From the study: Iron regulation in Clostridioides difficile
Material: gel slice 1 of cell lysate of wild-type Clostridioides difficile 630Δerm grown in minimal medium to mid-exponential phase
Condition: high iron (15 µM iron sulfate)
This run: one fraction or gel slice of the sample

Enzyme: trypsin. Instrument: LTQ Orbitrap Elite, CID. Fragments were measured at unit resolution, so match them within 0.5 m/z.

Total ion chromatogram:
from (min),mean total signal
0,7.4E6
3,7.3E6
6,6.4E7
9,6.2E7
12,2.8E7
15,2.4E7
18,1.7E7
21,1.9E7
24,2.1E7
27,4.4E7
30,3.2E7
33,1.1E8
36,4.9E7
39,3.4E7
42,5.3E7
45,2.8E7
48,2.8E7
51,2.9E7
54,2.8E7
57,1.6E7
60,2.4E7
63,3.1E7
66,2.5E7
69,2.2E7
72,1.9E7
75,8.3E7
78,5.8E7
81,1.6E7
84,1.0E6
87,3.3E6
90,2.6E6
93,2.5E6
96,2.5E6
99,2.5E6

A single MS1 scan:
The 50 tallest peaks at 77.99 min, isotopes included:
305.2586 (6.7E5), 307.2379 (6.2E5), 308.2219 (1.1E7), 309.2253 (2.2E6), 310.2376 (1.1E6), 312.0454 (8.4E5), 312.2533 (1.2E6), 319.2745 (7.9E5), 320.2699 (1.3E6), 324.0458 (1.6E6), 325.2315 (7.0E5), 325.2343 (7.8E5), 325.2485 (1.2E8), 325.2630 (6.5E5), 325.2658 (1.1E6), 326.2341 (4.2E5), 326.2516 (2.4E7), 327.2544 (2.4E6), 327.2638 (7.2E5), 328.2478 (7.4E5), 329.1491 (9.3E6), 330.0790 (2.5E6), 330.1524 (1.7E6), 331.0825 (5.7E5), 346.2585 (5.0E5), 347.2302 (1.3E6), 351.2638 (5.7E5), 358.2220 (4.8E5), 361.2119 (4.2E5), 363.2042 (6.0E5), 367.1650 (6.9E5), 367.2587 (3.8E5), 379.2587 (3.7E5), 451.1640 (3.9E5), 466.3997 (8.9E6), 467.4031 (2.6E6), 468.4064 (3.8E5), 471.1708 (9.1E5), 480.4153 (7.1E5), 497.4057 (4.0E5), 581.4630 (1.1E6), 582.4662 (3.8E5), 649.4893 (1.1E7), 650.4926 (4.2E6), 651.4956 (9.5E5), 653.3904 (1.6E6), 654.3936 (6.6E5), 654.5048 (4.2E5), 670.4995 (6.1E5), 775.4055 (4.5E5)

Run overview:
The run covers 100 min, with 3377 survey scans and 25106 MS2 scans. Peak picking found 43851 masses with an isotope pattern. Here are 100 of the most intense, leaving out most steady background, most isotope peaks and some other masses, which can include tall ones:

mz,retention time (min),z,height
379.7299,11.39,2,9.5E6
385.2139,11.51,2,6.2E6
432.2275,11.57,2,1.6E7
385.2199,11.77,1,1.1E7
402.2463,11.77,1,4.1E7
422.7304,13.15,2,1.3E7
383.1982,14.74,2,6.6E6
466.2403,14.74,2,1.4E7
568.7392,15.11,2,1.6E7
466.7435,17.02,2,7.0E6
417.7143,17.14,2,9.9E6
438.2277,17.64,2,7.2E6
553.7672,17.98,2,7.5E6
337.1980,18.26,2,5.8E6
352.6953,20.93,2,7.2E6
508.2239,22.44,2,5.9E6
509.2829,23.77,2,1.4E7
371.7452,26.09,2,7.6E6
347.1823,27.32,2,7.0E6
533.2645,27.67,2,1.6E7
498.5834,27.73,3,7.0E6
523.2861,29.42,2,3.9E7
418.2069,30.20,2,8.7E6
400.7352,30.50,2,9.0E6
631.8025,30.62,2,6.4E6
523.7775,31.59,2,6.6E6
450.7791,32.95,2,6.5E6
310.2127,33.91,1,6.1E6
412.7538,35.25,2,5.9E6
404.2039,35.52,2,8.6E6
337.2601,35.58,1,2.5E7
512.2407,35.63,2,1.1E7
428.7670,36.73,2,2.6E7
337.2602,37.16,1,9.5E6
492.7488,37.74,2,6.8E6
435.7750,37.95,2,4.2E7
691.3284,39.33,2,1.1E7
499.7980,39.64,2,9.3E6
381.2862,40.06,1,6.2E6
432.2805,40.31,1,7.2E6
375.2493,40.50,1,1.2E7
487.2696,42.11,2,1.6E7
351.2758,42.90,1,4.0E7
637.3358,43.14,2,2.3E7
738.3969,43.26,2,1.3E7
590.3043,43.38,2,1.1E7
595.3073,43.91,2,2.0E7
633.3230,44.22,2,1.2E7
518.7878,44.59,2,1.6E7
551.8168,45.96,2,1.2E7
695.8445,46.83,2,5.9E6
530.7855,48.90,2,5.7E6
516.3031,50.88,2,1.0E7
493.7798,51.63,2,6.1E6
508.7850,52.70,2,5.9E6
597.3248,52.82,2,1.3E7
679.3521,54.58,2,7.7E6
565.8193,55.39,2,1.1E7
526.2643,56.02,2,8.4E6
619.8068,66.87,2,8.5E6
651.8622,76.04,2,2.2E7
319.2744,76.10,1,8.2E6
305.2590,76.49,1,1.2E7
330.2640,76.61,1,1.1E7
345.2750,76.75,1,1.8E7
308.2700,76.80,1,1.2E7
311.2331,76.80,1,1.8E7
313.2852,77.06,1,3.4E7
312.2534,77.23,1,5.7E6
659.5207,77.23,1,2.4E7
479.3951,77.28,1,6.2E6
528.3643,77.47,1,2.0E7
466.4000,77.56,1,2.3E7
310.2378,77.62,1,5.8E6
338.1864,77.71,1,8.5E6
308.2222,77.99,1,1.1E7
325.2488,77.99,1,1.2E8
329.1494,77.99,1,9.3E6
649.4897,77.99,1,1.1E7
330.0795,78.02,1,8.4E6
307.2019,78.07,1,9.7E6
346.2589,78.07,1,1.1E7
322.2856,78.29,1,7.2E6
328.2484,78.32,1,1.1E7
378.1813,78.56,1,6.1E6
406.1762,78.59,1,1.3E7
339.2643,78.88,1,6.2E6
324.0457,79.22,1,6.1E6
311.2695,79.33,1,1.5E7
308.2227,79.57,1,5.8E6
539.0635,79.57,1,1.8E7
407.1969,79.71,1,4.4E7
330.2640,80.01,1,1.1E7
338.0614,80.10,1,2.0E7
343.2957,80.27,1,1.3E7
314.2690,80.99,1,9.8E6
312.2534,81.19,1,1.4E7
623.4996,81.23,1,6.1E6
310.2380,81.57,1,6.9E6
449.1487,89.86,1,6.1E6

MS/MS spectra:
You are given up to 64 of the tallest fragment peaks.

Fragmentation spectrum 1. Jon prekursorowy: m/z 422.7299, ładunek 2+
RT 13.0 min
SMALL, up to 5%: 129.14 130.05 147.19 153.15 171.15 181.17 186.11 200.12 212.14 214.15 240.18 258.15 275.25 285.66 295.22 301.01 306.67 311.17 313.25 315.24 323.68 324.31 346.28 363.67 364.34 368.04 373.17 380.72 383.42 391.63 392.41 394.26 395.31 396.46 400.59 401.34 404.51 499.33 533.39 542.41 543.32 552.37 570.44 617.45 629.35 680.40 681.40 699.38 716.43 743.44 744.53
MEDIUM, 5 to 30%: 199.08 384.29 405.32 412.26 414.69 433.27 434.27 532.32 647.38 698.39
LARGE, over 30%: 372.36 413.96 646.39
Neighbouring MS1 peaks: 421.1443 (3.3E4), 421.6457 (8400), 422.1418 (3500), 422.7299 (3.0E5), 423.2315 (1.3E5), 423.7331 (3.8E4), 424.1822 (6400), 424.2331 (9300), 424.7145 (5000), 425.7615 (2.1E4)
Shortlist:
1. TPNVSAQK [0.99]
Annotated peaks: 147.19 (y(1)), 346.28 (y(3)), 433.27 (y(4)), 532.32 (y(5)), 646.39 (y(6)), 323.68 (y(6)^2+), 743.44 (y(7)), 372.36 (y(7)^2+), 199.08 (b(2)), 412.26 (b(4)), 698.39 (b(7)), 680.40 (b(7)-18), 171.15 (a(2)), 384.29 (a(4)), 413.96 (p-18^2+), 434.27 (y(4) isotope), 533.39 (y(5) isotope), 647.38 (y(6) isotope), 744.53 (y(7) isotope)

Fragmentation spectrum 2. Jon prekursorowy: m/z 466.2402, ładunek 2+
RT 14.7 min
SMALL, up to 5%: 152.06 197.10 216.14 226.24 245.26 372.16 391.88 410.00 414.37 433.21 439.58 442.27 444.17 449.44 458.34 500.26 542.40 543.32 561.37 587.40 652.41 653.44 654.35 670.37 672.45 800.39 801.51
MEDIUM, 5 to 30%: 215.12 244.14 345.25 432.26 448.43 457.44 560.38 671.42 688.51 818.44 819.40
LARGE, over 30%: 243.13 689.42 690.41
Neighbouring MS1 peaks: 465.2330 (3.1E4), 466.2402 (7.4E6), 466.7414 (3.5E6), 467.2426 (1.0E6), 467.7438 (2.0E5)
Shortlist:
1. LEEQSTPK [0.99]
Annotated peaks: 345.25 (y(3)), 432.26 (y(4)), 560.38 (y(5)), 689.42 (y(6)), 818.44 (y(7)), 243.13 (b(2)), 372.16 (b(3)), 500.26 (b(4)), 587.40 (b(5)), 688.51 (b(6)), 670.37 (b(6)-18), 215.12 (a(2)), 457.44 (p-18^2+), 433.21 (y(4) isotope), 561.37 (y(5) isotope), 690.41 (y(6) isotope), 819.40 (y(7) isotope)

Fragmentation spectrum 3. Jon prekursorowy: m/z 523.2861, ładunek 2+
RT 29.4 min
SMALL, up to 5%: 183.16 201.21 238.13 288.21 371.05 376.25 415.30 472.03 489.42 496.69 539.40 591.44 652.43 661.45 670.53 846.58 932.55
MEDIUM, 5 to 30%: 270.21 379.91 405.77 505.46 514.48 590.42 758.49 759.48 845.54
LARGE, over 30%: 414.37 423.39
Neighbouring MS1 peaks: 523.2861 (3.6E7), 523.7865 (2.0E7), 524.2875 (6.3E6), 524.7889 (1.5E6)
Shortlist:
1. LSSPATLNSR [0.99]
Annotated peaks: 376.25 (y(3)), 489.42 (y(4)), 590.42 (y(5)), 661.45 (y(6)), 758.49 (y(7)), 379.91 (y(7)^2+), 845.54 (y(8)), 423.39 (y(8)^2+), 201.21 (b(2)), 288.21 (b(3)), 670.53 (b(7)), 414.37 (y(8)-18^2+), 183.16 (b(2)-18), 270.21 (b(3)-18), 539.40 (b(6)-18), 652.43 (b(7)-18), 514.48 (p-18^2+), 591.44 (y(5) isotope), 759.48 (y(7) isotope), 846.58 (y(8) isotope)

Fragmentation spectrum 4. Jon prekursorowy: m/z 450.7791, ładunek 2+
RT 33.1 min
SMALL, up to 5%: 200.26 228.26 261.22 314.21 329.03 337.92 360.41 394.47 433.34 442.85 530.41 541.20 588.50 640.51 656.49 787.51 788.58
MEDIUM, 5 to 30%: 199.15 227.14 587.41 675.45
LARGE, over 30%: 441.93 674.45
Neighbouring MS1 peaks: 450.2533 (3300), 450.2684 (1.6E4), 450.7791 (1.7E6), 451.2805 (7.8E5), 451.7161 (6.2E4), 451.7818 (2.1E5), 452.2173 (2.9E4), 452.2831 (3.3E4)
Shortlist:
1. ILSGGIVNK [0.99]
Annotated peaks: 261.22 (y(2)), 587.41 (y(6)), 674.45 (y(7)), 787.51 (y(8)), 227.14 (b(2)), 314.21 (b(3)), 199.15 (a(2)), 441.93 (p-18^2+), 588.50 (y(6) isotope), 675.45 (y(7) isotope), 788.58 (y(8) isotope)

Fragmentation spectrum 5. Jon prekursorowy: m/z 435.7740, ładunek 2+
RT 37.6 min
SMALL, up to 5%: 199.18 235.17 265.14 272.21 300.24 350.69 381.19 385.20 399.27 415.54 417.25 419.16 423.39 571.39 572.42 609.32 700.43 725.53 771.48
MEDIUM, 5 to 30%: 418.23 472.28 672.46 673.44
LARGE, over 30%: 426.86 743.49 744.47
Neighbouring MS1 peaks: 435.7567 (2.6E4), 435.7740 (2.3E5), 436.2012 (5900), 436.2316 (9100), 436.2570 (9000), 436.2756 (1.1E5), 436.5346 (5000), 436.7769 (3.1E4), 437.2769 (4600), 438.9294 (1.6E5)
Shortlist:
1. LVSVSLPR [0.98]
Annotated peaks: 472.28 (y(4)), 399.27 (b(4)), 426.86 (p-18^2+)

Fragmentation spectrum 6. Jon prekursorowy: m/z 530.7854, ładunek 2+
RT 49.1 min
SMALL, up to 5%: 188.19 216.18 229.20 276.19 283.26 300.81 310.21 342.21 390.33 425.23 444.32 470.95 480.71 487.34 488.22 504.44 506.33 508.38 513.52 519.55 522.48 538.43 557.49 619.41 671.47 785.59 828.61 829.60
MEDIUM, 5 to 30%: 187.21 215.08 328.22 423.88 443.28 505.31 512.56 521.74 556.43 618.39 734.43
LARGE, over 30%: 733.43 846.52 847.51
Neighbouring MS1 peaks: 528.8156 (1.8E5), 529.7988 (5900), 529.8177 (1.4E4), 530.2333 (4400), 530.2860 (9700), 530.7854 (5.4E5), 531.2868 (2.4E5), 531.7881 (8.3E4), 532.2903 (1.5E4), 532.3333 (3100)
Shortlist:
1. TLLDIDNTR [0.99]
Annotated peaks: 276.19 (y(2)), 390.33 (y(3)), 505.31 (y(4)), 618.39 (y(5)), 733.43 (y(6)), 846.52 (y(7)), 423.88 (y(7)^2+), 215.08 (b(2)), 328.22 (b(3)), 443.28 (b(4)), 556.43 (b(5)), 671.47 (b(6)), 425.23 (b(4)-18), 538.43 (b(5)-18), 187.21 (a(2)), 521.74 (p-18^2+), 444.32 (b(4) isotope), 506.33 (y(4) isotope), 557.49 (b(5) isotope), 619.41 (y(5) isotope), 734.43 (y(6) isotope), 847.51 (y(7) isotope)

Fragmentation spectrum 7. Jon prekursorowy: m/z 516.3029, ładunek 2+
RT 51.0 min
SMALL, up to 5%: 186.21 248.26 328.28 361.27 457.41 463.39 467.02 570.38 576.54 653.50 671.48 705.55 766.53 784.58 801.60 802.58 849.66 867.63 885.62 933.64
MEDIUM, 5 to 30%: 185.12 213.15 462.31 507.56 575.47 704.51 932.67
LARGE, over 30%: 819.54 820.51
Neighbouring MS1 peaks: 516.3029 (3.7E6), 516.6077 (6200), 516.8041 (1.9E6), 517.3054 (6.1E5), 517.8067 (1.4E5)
Shortlist:
1. VLDELTLTK [0.99]
Annotated peaks: 248.26 (y(2)), 361.27 (y(3)), 462.31 (y(4)), 575.47 (y(5)), 704.51 (y(6)), 819.54 (y(7)), 932.67 (y(8)), 467.02 (y(8)^2+), 213.15 (b(2)), 328.28 (b(3)), 457.41 (b(4)), 570.38 (b(5)), 671.48 (b(6)), 784.58 (b(7)), 885.62 (b(8)), 801.60 (y(7)-18), 766.53 (b(7)-18), 185.12 (a(2)), 507.56 (p-18^2+), 463.39 (y(4) isotope), 576.54 (y(5) isotope), 705.55 (y(6) isotope), 820.51 (y(7) isotope), 933.64 (y(8) isotope)

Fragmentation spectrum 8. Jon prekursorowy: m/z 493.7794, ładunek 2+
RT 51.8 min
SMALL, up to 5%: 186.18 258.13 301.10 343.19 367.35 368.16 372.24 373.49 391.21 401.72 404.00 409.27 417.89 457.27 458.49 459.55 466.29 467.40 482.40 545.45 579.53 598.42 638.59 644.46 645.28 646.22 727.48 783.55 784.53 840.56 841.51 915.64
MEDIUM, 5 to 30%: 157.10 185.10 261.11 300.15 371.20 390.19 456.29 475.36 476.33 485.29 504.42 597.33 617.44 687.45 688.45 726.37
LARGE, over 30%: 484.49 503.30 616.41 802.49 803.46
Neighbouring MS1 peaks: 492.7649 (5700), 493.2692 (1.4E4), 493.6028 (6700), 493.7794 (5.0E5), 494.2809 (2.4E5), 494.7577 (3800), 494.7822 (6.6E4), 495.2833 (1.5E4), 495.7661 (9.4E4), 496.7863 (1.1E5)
Shortlist:
1. ALDAILEGGK [0.99]
Annotated peaks: 261.11 (y(3)), 390.19 (y(4)), 503.30 (y(5)), 616.41 (y(6)), 687.45 (y(7)), 802.49 (y(8)), 401.72 (y(8)^2+), 458.49 (y(9)^2+), 185.10 (b(2)), 300.15 (b(3)), 371.20 (b(4)), 597.33 (b(6)), 726.37 (b(7)), 783.55 (b(8)), 840.56 (b(9)), 157.10 (a(2)), 343.19 (a(4)), 456.29 (a(5)), 484.49 (p-18^2+), 391.21 (y(4) isotope), 504.42 (y(5) isotope), 617.44 (y(6) isotope), 688.45 (y(7) isotope), 727.48 (b(7) isotope), 803.46 (y(8) isotope), 841.51 (b(9) isotope)

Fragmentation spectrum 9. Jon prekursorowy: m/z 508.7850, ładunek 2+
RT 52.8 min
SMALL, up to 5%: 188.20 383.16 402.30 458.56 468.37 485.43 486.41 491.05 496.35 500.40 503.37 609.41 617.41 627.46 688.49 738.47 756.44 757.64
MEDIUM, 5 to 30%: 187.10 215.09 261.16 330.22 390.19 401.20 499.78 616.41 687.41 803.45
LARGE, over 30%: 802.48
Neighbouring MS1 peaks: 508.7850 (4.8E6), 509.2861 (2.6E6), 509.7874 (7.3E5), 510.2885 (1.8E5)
Shortlist:
1. TLDAILEGGK [0.99]
Annotated peaks: 261.16 (y(3)), 390.19 (y(4)), 503.37 (y(5)), 616.41 (y(6)), 687.41 (y(7)), 802.48 (y(8)), 215.09 (b(2)), 330.22 (b(3)), 401.20 (b(4)), 627.46 (b(6)), 756.44 (b(7)), 383.16 (b(4)-18), 496.35 (b(5)-18), 609.41 (b(6)-18), 738.47 (b(7)-18), 187.10 (a(2) or y(2)-17), 499.78 (p-18^2+), 402.30 (b(4) isotope), 617.41 (y(6) isotope), 688.49 (y(7) isotope), 757.64 (b(7) isotope), 803.45 (y(8) isotope)

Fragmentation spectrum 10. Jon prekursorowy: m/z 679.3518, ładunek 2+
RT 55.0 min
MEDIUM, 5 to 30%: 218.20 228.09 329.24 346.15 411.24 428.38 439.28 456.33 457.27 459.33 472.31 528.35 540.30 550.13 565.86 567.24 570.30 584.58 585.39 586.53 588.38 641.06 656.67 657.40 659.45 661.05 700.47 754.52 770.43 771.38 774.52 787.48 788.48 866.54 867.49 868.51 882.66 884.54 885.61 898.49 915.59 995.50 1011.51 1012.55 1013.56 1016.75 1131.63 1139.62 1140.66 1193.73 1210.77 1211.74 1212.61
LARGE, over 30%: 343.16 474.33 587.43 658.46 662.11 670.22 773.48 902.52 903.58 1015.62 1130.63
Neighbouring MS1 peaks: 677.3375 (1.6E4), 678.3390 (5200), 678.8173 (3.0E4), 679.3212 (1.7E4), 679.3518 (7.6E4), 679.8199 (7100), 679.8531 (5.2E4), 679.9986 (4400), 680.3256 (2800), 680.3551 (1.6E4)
Shortlist:
1. LNDLEDALQQAK [0.99]
Annotated peaks: 218.20 (y(2)), 346.15 (y(3)), 474.33 (y(4)), 587.43 (y(5)), 658.46 (y(6)), 773.48 (y(7)), 902.52 (y(8)), 1015.62 (y(9)), 1130.63 (y(10)), 565.86 (y(10)^2+), 228.09 (b(2)), 343.16 (b(3)), 456.33 (b(4)), 585.39 (b(5)), 700.47 (b(6)), 771.38 (b(7)), 884.54 (b(8)), 1012.55 (b(9)), 1140.66 (b(10)), 1211.74 (b(11)), 329.24 (y(3)-17), 457.27 (y(4)-17), 439.28 (b(4)-17), 567.24 (b(5)-18), 866.54 (b(8)-18), 867.49 (b(8)-17), 995.50 (b(9)-17), 1193.73 (b(11)-18), 428.38 (a(4)), 670.22 (p-18^2+), 588.38 (y(5) isotope), 659.45 (y(6) isotope), 774.52 (y(7) isotope), 868.51 (b(8)-17 isotope), 885.61 (b(8) isotope), 903.58 (y(8) isotope), 1013.56 (b(9) isotope), 1016.75 (y(9) isotope), 1131.63 (y(10) isotope), 1212.61 (b(11) isotope)

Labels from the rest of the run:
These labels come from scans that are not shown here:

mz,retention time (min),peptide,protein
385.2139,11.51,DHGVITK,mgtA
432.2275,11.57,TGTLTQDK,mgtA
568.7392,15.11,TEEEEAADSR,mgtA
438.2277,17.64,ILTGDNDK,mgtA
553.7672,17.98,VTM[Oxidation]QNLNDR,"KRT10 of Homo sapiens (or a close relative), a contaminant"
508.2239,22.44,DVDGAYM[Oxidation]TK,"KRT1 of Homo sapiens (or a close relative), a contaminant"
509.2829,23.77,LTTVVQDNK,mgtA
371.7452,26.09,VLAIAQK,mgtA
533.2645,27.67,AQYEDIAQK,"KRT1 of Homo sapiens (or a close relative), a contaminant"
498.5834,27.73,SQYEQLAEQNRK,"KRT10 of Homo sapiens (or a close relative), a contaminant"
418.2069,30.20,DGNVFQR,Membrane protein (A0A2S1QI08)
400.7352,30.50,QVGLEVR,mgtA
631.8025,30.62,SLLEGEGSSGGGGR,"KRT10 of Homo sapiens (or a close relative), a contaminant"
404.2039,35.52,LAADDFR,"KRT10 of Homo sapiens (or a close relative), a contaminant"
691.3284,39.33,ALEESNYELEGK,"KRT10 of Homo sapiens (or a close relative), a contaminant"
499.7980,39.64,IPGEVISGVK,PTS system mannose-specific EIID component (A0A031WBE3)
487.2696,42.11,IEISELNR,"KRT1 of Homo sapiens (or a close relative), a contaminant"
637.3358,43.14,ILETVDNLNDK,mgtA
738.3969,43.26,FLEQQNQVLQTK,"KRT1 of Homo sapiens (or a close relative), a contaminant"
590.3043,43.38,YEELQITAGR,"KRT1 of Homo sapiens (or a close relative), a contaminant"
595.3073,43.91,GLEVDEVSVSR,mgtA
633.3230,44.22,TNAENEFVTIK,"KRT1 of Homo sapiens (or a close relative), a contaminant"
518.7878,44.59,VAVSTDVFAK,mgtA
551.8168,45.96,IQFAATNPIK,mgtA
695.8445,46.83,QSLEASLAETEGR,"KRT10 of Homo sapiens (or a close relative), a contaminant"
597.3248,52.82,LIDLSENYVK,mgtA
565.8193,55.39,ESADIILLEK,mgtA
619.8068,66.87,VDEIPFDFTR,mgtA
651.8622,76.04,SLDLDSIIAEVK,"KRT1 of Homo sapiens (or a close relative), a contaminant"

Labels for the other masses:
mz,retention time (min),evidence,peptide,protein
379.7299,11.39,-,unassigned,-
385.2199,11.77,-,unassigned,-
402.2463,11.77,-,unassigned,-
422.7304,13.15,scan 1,TPNVSAQK,mgtA
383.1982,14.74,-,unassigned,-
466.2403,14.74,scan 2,LEEQSTPK,Probable membrane transporter protein (A0AAX3GYX8)
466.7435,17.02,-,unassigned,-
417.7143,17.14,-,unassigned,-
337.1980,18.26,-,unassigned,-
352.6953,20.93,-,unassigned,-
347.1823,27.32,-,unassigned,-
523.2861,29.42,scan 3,LSSPATLNSR,"Trypsin (P00761) of Sus scrofa, a contaminant"
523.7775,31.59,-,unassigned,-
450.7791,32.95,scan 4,ILSGGIVNK,PTS system mannose-specific EIID component (A0A031WBE3)
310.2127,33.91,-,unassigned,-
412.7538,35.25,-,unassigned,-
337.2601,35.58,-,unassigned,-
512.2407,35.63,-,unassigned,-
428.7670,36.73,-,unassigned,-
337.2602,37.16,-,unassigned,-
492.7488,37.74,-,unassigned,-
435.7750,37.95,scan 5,LVSVSLPR,rplE
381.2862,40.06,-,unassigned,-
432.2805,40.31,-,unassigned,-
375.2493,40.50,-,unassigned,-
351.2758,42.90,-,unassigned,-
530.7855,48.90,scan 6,TLLDIDNTR,"KRT9 of Homo sapiens (or a close relative), a contaminant"
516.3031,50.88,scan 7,VLDELTLTK,"KRT10 of Homo sapiens (or a close relative), a contaminant"
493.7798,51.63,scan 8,ALDAILEGGK,Membrane protein (A0AAX3GVM6)
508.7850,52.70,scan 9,TLDAILEGGK,Membrane protein (A0A2S1QI08)
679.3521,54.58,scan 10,LNDLEDALQQAK,"KRT1 of Homo sapiens (or a close relative), a contaminant"
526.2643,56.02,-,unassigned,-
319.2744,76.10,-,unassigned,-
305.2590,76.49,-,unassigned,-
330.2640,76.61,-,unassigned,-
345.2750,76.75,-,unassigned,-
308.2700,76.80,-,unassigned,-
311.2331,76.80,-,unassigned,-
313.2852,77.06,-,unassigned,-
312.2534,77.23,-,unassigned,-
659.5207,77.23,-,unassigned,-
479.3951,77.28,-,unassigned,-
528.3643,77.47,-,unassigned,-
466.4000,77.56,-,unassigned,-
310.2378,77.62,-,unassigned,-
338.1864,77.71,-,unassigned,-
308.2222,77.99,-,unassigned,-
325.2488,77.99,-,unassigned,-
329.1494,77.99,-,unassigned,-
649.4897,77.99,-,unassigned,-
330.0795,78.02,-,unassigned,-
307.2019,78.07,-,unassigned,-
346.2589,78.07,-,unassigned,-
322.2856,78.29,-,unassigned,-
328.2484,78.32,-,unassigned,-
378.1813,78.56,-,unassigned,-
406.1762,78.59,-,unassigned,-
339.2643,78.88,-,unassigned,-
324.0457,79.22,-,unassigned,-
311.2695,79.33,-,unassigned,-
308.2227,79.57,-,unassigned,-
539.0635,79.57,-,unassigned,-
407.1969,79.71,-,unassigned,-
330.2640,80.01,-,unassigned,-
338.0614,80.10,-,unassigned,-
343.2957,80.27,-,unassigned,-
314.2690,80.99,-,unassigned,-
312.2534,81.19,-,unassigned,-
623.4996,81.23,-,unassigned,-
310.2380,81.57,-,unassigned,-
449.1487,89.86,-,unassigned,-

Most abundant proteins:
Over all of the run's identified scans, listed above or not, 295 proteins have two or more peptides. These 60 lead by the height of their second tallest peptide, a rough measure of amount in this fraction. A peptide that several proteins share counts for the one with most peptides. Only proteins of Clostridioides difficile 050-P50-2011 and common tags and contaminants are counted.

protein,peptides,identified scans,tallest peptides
"Trypsin (P00761, Sus scrofa), a common contaminant",20,186,1.3E8 3.9E7 1.1E7
"Magnesium-transporting ATPase, P-type 1 (mgtA, Q180M0)",54,410,2.3E7 2.0E7 1.6E7
"Keratin, type II cytoskeletal 1 (KRT1, P04264, Homo sapiens), a common contaminant",83,285,2.2E7 1.6E7 1.6E7
"Keratin, type I cytoskeletal 10 (KRT10, P13645, Homo sapiens), a common contaminant",70,207,1.1E7 1.1E7 1.0E7
"PTS system mannose-specific EIID component (manZ_5, A0A031WBE3)",14,24,9.3E6 6.5E6 5.1E6
"Membrane protein (KRM00_003069, A0A2S1QI08)",14,32,8.7E6 5.9E6 4.6E6
"Membrane protein (SAMEA1710456_00339, A0AAX3GVM6)",8,16,6.1E6 5.5E6 3.0E6
"Keratin, type I cytoskeletal 9 (KRT9, P35527, Homo sapiens), a common contaminant",60,183,5.7E6 4.7E6 4.0E6
"Keratin, type II cytoskeletal 2 epidermal (KRT2, P35908, Homo sapiens), a common contaminant",59,171,4.6E6 3.8E6 3.0E6
"P-type Ca(2+) transporter (BN1095_260025, A0A069A961)",54,157,3.0E6 2.9E6 2.8E6
"PTS system mannose/fructose/sorbose transporter subunit IIC (agaC, A0AAX3H3R3)",3,23,5.4E6 2.8E6 1.8E6
"Ion-translocating oxidoreductase complex subunit D (rnfD, A0AAX3GWA9)",9,20,5.2E6 2.3E6 1.9E6
"Probable membrane transporter protein (SAMEA1710456_01502, A0AAX3GYX8)",8,17,1.4E7 2.1E6 1.3E6
"Amino acid permease (BN1095_620056, A0A031WAT8)",6,19,2.1E6 1.9E6 6.0E5
"Keratin, type II cytoskeletal 5 (KRT5, P13647, Homo sapiens), a common contaminant",29,60,2.4E6 1.7E6 1.6E6
"Preprotein translocase, yajc subunit (CD630_28010, Q183N6)",6,21,2.5E6 1.7E6 5.7E5
"Keratin, type I cytoskeletal 14 (KRT14, P02533, Homo sapiens), a common contaminant",27,73,1.7E6 1.5E6 1.4E6
"PTS system, IIabc component (BN1095_650002, A0A069AKD8)",13,29,1.1E6 9.5E5 5.6E5
"Protein translocase subunit SecY (prlA, A0AAX3H4F5)",11,21,1.2E6 9.0E5 5.1E5
"Xanthine/uracil/thiamine/ascorbate permease family protein (pbuG, A0AB74R0W3)",7,14,1.0E6 9.0E5 8.7E5
"ABC transporter sugar-family permease (SAMEA1402399_01979, A0AB74QH70)",6,12,1.5E6 8.8E5 4.8E5
"Sodium/glutamate symporter (SAMEA3375112_00015, A0A9X8RFB1)",5,8,2.1E6 8.7E5 3.7E5
"Ferrous iron transport protein B (feoB2, Q180B7)",17,33,9.8E5 6.4E5 5.6E5
"Flagellar M-ring protein (fliF, Q18CY4)",19,33,9.3E5 6.0E5 4.1E5
"Albumin (ALB, P02768, Homo sapiens), a common contaminant",17,22,6.8E5 5.7E5 4.4E5
"Precursor of the S-layer proteins (slpA, Q183M8)",35,68,6.2E5 5.5E5 4.8E5
"Transporter, Major Facilitator Superfamily (MFS) (dtpT_2, A0AB74R4Q3)",9,11,9.1E5 5.4E5 4.4E5
"Branched-chain amino acid transport system carrier protein (brnQ, A0A9P4D8H4)",8,9,1.2E6 5.4E5 1.5E5
"Membrane protein (BN1095_460045, A0A031WHI2)",7,17,2.5E6 5.3E5 4.1E5
"Keratin, type II cytoskeletal 6A (KRT6A, P02538, Homo sapiens), a common contaminant",19,35,6.0E5 5.0E5 4.8E5
"Membrane protein (SAMEA1402366_01763, A0AB74R3H5)",2,4,1.4E6 5.0E5
"Uncharacterized protein (BN1095_340104, A0A031WFX4)",8,24,6.2E5 4.9E5 3.5E5
"Ion-translocating oxidoreductase complex subunit B (rnfB, Q18B01)",7,13,5.5E5 4.9E5 4.6E5
"Sodium:alanine symporter (SAMEA1402366_01081, A0AB74R129)",10,20,7.8E5 4.8E5 3.7E5
"Membrane protein (CD630_12840, Q18BE5)",21,38,6.7E5 4.7E5 4.1E5
"Membrane protein (CD630_00290, Q18CB1)",15,22,4.9E5 4.7E5 4.6E5
"Dermcidin (DCD, P81605, Homo sapiens), a common contaminant",3,5,6.0E5 4.4E5 2.5E4
"ATP-dependent zinc metalloprotease FtsH (ftsH_3, A0A160X5H7)",24,49,7.9E5 4.2E5 3.5E5
"Large ribosomal subunit protein bL28 (rpmB, Q182Q0)",4,4,1.4E6 4.2E5 2.6E5
"Keratin, type I cytoskeletal 16 (KRT16, P08779, Homo sapiens), a common contaminant",17,32,4.5E5 4.1E5 3.1E5
"Permease (CD630_27040, Q183D7)",8,25,5.2E5 3.9E5 3.2E5
"L-cystine uptake protein TcyP (BN1095_620125, A0A069B0L2)",6,11,1.1E6 3.9E5 2.2E5
"EIICBA-Glc (ptsG_5, A0A9X8RIU5)",11,19,3.7E5 3.5E5 3.0E5
"Stage V sporulation protein B (spoVB, A0AAX3H1H7)",8,12,5.9E5 3.5E5 2.7E5
"Flagellar biosynthesis protein FlhA (flhA, Q18CZ8)",17,31,3.5E5 3.4E5 3.1E5
"ABC transporter ATP-binding protein (BN1095_330176, A0A069AME6)",28,41,3.3E5 3.3E5 2.6E5
"ABC transporter permease subunit (KRQ00_003661, A0A9P3YT40)",11,18,3.4E5 3.2E5 2.7E5
Proline racemase (A8DEZ8),13,17,1.0E6 3.1E5 3.1E5
"Sodium:amino acid symporter (NCTC13307_02178, A0A381IAC5)",10,14,1.1E6 3.1E5 2.0E5
"Sporulation protein (CD630_27170, Q183F0)",28,38,5.0E5 2.7E5 2.3E5
"Rubrerythrin (rbr, Q18A24)",9,17,5.6E5 2.7E5 2.5E5
"ABC transporter permease (SAMEA1402399_02418, A0AB74QCT4)",11,15,2.7E5 2.7E5 2.2E5
"Probable lipid II flippase MurJ (murJ_2, A0AB74R5B1)",7,9,3.0E5 2.7E5 2.4E5
"Carbon starvation protein A (yjiY, A0A9X8EVZ5)",4,13,3.3E5 2.4E5 1.1E5
"Putative pilin protein (BN1095_610041, A0A069ANN2)",6,7,3.5E5 2.4E5 1.4E5
"Sporulation membrane protein SpoIIIJ (oxaA1, A0AAX3GZL0)",4,6,1.2E6 2.4E5 3.2E4
"Magnesium-transporting ATPase, P-type 1 (mgtA_2, A0AAX3GZ22)",14,26,1.1E6 2.3E5 2.1E5
"Alpha-S1-casein (CSN1S1, P02662, Bos taurus), a common contaminant",6,9,2.9E5 2.2E5 1.5E5
"ABC transporter permease (BN1095_340295, A0A031WCB6)",14,25,2.9E5 2.1E5 1.7E5
"Small ribosomal subunit protein uS11 (rpsK, Q18CI7)",5,10,2.6E5 2.1E5 1.5E5